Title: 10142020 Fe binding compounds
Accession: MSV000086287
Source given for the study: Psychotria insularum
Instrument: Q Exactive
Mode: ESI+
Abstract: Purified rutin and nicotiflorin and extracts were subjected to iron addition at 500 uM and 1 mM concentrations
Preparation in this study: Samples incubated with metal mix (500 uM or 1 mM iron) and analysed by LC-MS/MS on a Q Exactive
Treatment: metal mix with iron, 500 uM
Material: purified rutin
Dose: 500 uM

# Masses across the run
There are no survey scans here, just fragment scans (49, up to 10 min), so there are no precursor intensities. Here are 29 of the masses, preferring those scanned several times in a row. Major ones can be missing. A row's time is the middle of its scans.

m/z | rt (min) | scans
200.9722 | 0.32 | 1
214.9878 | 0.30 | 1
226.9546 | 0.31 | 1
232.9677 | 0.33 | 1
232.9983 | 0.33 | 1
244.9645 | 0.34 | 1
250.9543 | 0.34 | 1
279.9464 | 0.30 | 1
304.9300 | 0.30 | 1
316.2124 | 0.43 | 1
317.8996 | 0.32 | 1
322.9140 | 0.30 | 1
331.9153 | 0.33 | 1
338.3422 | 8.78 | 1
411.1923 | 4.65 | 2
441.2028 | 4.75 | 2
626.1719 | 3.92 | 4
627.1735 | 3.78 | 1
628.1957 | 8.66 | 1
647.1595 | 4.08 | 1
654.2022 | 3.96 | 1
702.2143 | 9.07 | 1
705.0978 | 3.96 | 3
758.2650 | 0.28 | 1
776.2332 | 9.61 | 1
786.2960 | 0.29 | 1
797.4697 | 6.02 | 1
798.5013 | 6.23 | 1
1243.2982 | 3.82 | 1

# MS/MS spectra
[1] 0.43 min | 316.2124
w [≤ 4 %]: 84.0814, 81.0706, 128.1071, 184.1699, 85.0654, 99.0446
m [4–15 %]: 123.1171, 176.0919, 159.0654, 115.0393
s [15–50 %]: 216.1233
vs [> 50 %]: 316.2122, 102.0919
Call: [M+H]+ of C16H29NO5; a weak lead is COC(=O)CCC(=O)OCCN1C(C)(C)CC(O)CC1(C)C or something close to it.
Fragment ions:
  316.2122 = precursor
  216.1233 = C10H18NO4+
  176.0919 = C7H14NO4+
  159.0654 = C7H11O4+
  128.1071 = C7H14NO+
  123.1171 = C9H15+
  115.0393 = C5H7O3+
  102.0919 = C5H12NO+
  84.0814 = C5H10N+
  81.0706 = C6H9+
Structure candidates for C16H29NO5 [M+H]+, most likely first:
  0.37 COC(=O)CCC(=O)OCCN1C(C)(C)CC(O)CC1(C)C
  0.07 C=C(CC(=O)OC)OOCCN1C(C)(C)CC(O)CC1(C)C
  0.05 COC(=O)CCC(=O)OCCN1C(C)(C)CCC(O)C1(C)C
  0.51 something else

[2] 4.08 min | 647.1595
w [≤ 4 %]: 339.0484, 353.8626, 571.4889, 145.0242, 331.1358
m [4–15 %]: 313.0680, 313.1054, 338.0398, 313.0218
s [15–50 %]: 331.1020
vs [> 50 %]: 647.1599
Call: Ion C28H32NaO16+, likely [M+Na]+ of C28H32O16; structure open.
Fragment ions:
  647.1599 = precursor
  339.0484 = C16H12NaO7+
  338.0398 = C16H11NaO7+•
  313.1054 = C16H18NaO5+
  313.0680 = C15H14NaO6+
  313.0218 = C12H9O10+
Structure candidates for C28H32O16 [M+Na]+, most likely first:
  0.25 COc1cc(-c2oc3cc(O)cc(O)c3c(=O)c2OCC2OC(OC3OC(C)C(O)C(O)C3O)C(O)C(O)C2O)ccc1O
  0.22 isorhamnetin-3-O-rutinoside, COc1cc(-c2oc3cc(O)cc(O)c3c(=O)c2OC2OC(COC3OC(C)C(O)C(O)C3O)C(O)C(O)C2O)ccc1O
  0.13 Isorhamnetin 3-O-neohesperidoside, COc1cc(-c2oc3cc(O)cc(O)c3c(=O)c2OC2OC(CO)C(O)C(O)C2OC2OC(C)C(O)C(O)C2O)ccc1O
  0.06 COc1cc(-c2oc3cc(O)cc(O)c3c(=O)c2OC2OC(CO)C(OC3OC(C)C(O)C(O)C3O)C(O)C2O)ccc1O
  0.34 something else

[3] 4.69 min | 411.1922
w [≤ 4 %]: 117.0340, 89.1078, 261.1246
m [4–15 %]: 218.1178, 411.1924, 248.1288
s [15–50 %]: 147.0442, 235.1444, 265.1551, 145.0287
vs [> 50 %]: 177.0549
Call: [M+H]+ of C23H26N2O5, probably COc1cc(C=CC(=O)NCCCCNC(=O)C=Cc2ccc(O)cc2)ccc1O.
Fragment ions:
  411.1924 = precursor
  265.1551 = C14H21N2O3+
  248.1288 = C14H18NO3+ from *CCCCNC(=O)C=Cc1ccc(O)c(OC)c1
  235.1444 = C13H19N2O2+ from *NCCCCNC(=O)C=Cc1ccc(O)cc1
  218.1178 = C13H16NO2+ from *CCCCNC(=O)C=Cc1ccc(O)cc1
  177.0549 = C10H9O3+ feruloyl acylium
  147.0442 = C9H7O2+ coumaroyl acylium
  145.0287 = C9H5O2+
Structure candidates for C23H26N2O5 [M+H]+, most likely first:
  0.73 COc1cc(C=CC(=O)NCCCCNC(=O)C=Cc2ccc(O)cc2)ccc1O
  0.04 Coumaroyl feruloylputrescine, COc1cc(C=CC(=O)N(CCCCN)C(=O)C=Cc2ccc(O)cc2)ccc1O
  0.23 something else

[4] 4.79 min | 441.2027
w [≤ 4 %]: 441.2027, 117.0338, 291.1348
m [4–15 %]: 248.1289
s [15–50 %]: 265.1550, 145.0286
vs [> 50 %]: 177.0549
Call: Level 3: C24H28N2O6 | [M+H]+ | Diferuloyl putrescine or isomer | COc1cc(C=CC(=O)NCCCCNC(=O)C=Cc2ccc(O)c(OC)c2)ccc1O.
Fragment ions:
  441.2027 = precursor
  291.1348 = C15H19N2O4+
  265.1550 = C14H21N2O3+
  248.1289 = C14H18NO3+
  177.0549 = C10H9O3+
  145.0286 = C9H5O2+
  117.0338 = C8H5O+

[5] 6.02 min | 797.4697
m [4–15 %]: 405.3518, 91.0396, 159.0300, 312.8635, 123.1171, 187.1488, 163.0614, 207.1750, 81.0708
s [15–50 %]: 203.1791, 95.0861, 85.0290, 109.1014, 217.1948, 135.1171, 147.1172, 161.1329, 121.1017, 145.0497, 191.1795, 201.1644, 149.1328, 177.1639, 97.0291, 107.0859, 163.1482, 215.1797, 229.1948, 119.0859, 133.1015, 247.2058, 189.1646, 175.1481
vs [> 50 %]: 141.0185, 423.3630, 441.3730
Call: [M+H]+ of C42H68O14; a weak lead is Soyasaponin III, CC1(C)CC(O)C2(C)CCC3(C)C(=CCC4C5(C)CCC(OC6OC(C(=O)O)C(O)C(O)C6OC6OC(CO)C(O)C(O)C6O)C(C)(CO)C5CCC43C)C2C1 or something close to it.
Fragment ions:
  441.3730 = C30H49O2+
  423.3630 = C30H47O+
  405.3518 = C30H45+
  247.2058 = C17H27O+
  229.1948 = C17H25+
  217.1948 = C16H25+
  215.1797 = C16H23+
  207.1750 = C14H23O+
  203.1791 = C15H23+
  201.1644 = C15H21+
  191.1795 = C14H23+
  189.1646 = C14H21+
  187.1488 = C14H19+
  177.1639 = C13H21+
  175.1481 = C13H19+
  163.1482 = C12H19+
  163.0614 = C6H11O5+
  161.1329 = C12H17+
  159.0300 = C6H7O5+
  149.1328 = C11H17+
  147.1172 = C11H15+
  145.0497 = C6H9O4+
  141.0185 = C6H5O4+
  135.1171 = C10H15+
  133.1015 = C10H13+
  123.1171 = C9H15+
  121.1017 = C9H13+
  119.0859 = C9H11+
  109.1014 = C8H13+
  107.0859 = C8H11+
  97.0291 = C5H5O2+
  95.0861 = C7H11+
  91.0396 = C3H7O3+
  85.0290 = C4H5O2+
  81.0708 = C6H9+
Structure candidates for C42H68O14 [M+H]+, most likely first:
  0.29 Soyasaponin III, CC1(C)CC(O)C2(C)CCC3(C)C(=CCC4C5(C)CCC(OC6OC(C(=O)O)C(O)C(O)C6OC6OC(CO)C(O)C(O)C6O)C(C)(CO)C5CCC43C)C2C1
  0.71 something else

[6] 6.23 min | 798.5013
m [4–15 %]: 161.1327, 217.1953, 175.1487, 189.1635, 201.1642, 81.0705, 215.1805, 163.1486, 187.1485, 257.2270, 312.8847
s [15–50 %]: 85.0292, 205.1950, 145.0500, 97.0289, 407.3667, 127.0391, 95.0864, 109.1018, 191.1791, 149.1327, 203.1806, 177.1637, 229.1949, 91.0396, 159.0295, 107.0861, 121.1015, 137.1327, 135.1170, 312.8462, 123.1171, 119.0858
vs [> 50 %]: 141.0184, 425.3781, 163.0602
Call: Ion C42H72NO13+, likely [M+NH4]+ of C42H68O13; structure open.
Fragment ions:
  425.3781 = C30H49O+
  407.3667 = C30H47+
  257.2270 = C19H29+
  229.1949 = C17H25+
  217.1953 = C16H25+
  215.1805 = C16H23+
  205.1950 = C15H25+
  203.1806 = C15H23+
  201.1642 = C15H21+
  191.1791 = C14H23+
  189.1635 = C14H21+
  187.1485 = C14H19+
  177.1637 = C13H21+
  175.1487 = C13H19+
  163.1486 = C12H19+
  163.0602 = C6H11O5+
  161.1327 = C12H17+
  159.0295 = C6H7O5+
  149.1327 = C11H17+
  145.0500 = C6H9O4+
  141.0184 = C6H5O4+
  137.1327 = C10H17+
  135.1170 = C10H15+
  127.0391 = C6H7O3+
  123.1171 = C9H15+
  121.1015 = C9H13+
  119.0858 = C9H11+
  109.1018 = C8H13+
  107.0861 = C8H11+
  97.0289 = C5H5O2+
  95.0864 = C7H11+
  91.0396 = C3H7O3+
  85.0292 = C4H5O2+
  81.0705 = C6H9+
Structure candidates for C42H68O13 [M+NH4]+, most likely first:
  0.20 Azukisaponin I, CC1(C)CC(O)C2(C)CCC3(C)C(=CCC4C5(C)CCC(OC6OC(C(=O)O)C(O)C(O)C6OC6OC(CO)C(O)C(O)C6O)C(C)(C)C5CCC43C)C2C1
  0.05 CC1(C)CCC2(C)C(O)CC3(C)C(=CCC4C5(C)CCC(OC6OC(C(=O)O)C(O)C(O)C6OC6OC(CO)C(O)C(O)C6O)C(C)(C)C5CCC43C)C2C1
  0.03 CC1(C)CCC2(CO)CCC3(C)C(=CCC4C5(C)CCC(OC6OC(C(=O)O)C(O)C(OC7OC(CO)C(O)C(O)C7O)C6O)C(C)(C)C5CCC43C)C2C1 (in silico)
  0.72 something else

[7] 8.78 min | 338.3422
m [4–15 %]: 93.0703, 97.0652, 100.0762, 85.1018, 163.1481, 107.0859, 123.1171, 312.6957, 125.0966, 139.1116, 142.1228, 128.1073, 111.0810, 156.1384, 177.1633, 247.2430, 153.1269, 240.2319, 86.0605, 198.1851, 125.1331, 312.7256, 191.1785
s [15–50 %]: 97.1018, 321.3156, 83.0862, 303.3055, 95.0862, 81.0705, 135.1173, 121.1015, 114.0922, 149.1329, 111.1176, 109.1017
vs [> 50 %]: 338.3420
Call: Ion C22H44NO+, likely [M+H]+ of C22H43NO; structure open. Likely class: Fatty Acyls.
Fragment ions:
  338.3420 = precursor
  321.3156 = C22H41O+ loss of NH3
  303.3055 = C22H39+ loss of H2O + NH3
  240.2319 = C15H30NO+ loss of C7H14
  198.1851 = C12H24NO+
  163.1481 = C12H19+
  156.1384 = C9H18NO+
  149.1329 = C11H17+
  142.1228 = C8H16NO+
  139.1116 = C9H15O+
  135.1173 = C10H15+
  128.1073 = C7H14NO+
  125.1331 = C9H17+
  125.0966 = C8H13O+
  123.1171 = C9H15+
  121.1015 = C9H13+
  114.0922 = C6H12NO+
  111.1176 = C8H15+
  111.0810 = C7H11O+
  109.1017 = C8H13+
  107.0859 = C8H11+
  100.0762 = C5H10NO+
  97.1018 = C7H13+
  97.0652 = C6H9O+
  95.0862 = C7H11+
  93.0703 = C7H9+
  86.0605 = C4H8NO+
  85.1018 = C6H13+
  83.0862 = C6H11+
  81.0705 = C6H9+

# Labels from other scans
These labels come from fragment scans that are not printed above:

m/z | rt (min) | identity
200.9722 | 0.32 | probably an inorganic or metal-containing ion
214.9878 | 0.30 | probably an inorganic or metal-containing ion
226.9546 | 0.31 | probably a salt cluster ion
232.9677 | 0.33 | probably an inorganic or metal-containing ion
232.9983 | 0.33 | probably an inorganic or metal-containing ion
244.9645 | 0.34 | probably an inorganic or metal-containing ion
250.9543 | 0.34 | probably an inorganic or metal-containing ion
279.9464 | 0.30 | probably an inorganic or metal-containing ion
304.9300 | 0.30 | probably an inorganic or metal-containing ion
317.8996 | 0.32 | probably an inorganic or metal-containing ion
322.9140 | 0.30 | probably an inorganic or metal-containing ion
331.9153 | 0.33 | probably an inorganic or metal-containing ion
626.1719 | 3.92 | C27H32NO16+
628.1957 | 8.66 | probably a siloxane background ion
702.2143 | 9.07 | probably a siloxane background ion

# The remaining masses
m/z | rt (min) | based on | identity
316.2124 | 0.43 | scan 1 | tentatively COC(=O)CCC(=O)OCCN1C(C)(C)CC(O)CC1(C)C or an isomer, C16H29NO5 [M+H]+, usually a lab contaminant
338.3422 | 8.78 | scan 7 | probably C22H43NO [M+H]+
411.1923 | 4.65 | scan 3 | likely COc1cc(C=CC(=O)NCCCCNC(=O)C=Cc2ccc(O)cc2)ccc1O, C23H26N2O5 [M+H]+
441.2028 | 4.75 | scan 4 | tentatively Diferuloyl putrescine or an isomer, C24H28N2O6 [M+H]+
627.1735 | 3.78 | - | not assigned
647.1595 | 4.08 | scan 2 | probably C28H32O16 [M+Na]+
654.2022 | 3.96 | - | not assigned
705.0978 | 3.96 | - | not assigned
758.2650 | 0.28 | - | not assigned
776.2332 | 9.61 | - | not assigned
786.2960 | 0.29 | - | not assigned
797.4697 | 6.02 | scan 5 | tentatively Soyasaponin III or an isomer, C42H68O14 [M+H]+
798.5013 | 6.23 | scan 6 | probably C42H68O13 [M+NH4]+
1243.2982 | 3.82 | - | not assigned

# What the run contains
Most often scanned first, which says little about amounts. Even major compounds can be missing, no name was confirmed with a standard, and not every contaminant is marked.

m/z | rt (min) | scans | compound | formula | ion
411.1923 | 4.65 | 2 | likely COc1cc(C=CC(=O)NCCCCNC(=O)C=Cc2ccc(O)cc2)ccc1O | C23H26N2O5 | [M+H]+
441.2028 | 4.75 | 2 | tentatively Diferuloyl putrescine or an isomer | C24H28N2O6 | [M+H]+
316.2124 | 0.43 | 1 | tentatively COC(=O)CCC(=O)OCCN1C(C)(C)CC(O)CC1(C)C or an isomer, usually a lab contaminant | C16H29NO5 | [M+H]+
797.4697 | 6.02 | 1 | tentatively Soyasaponin III or an isomer | C42H68O14 | [M+H]+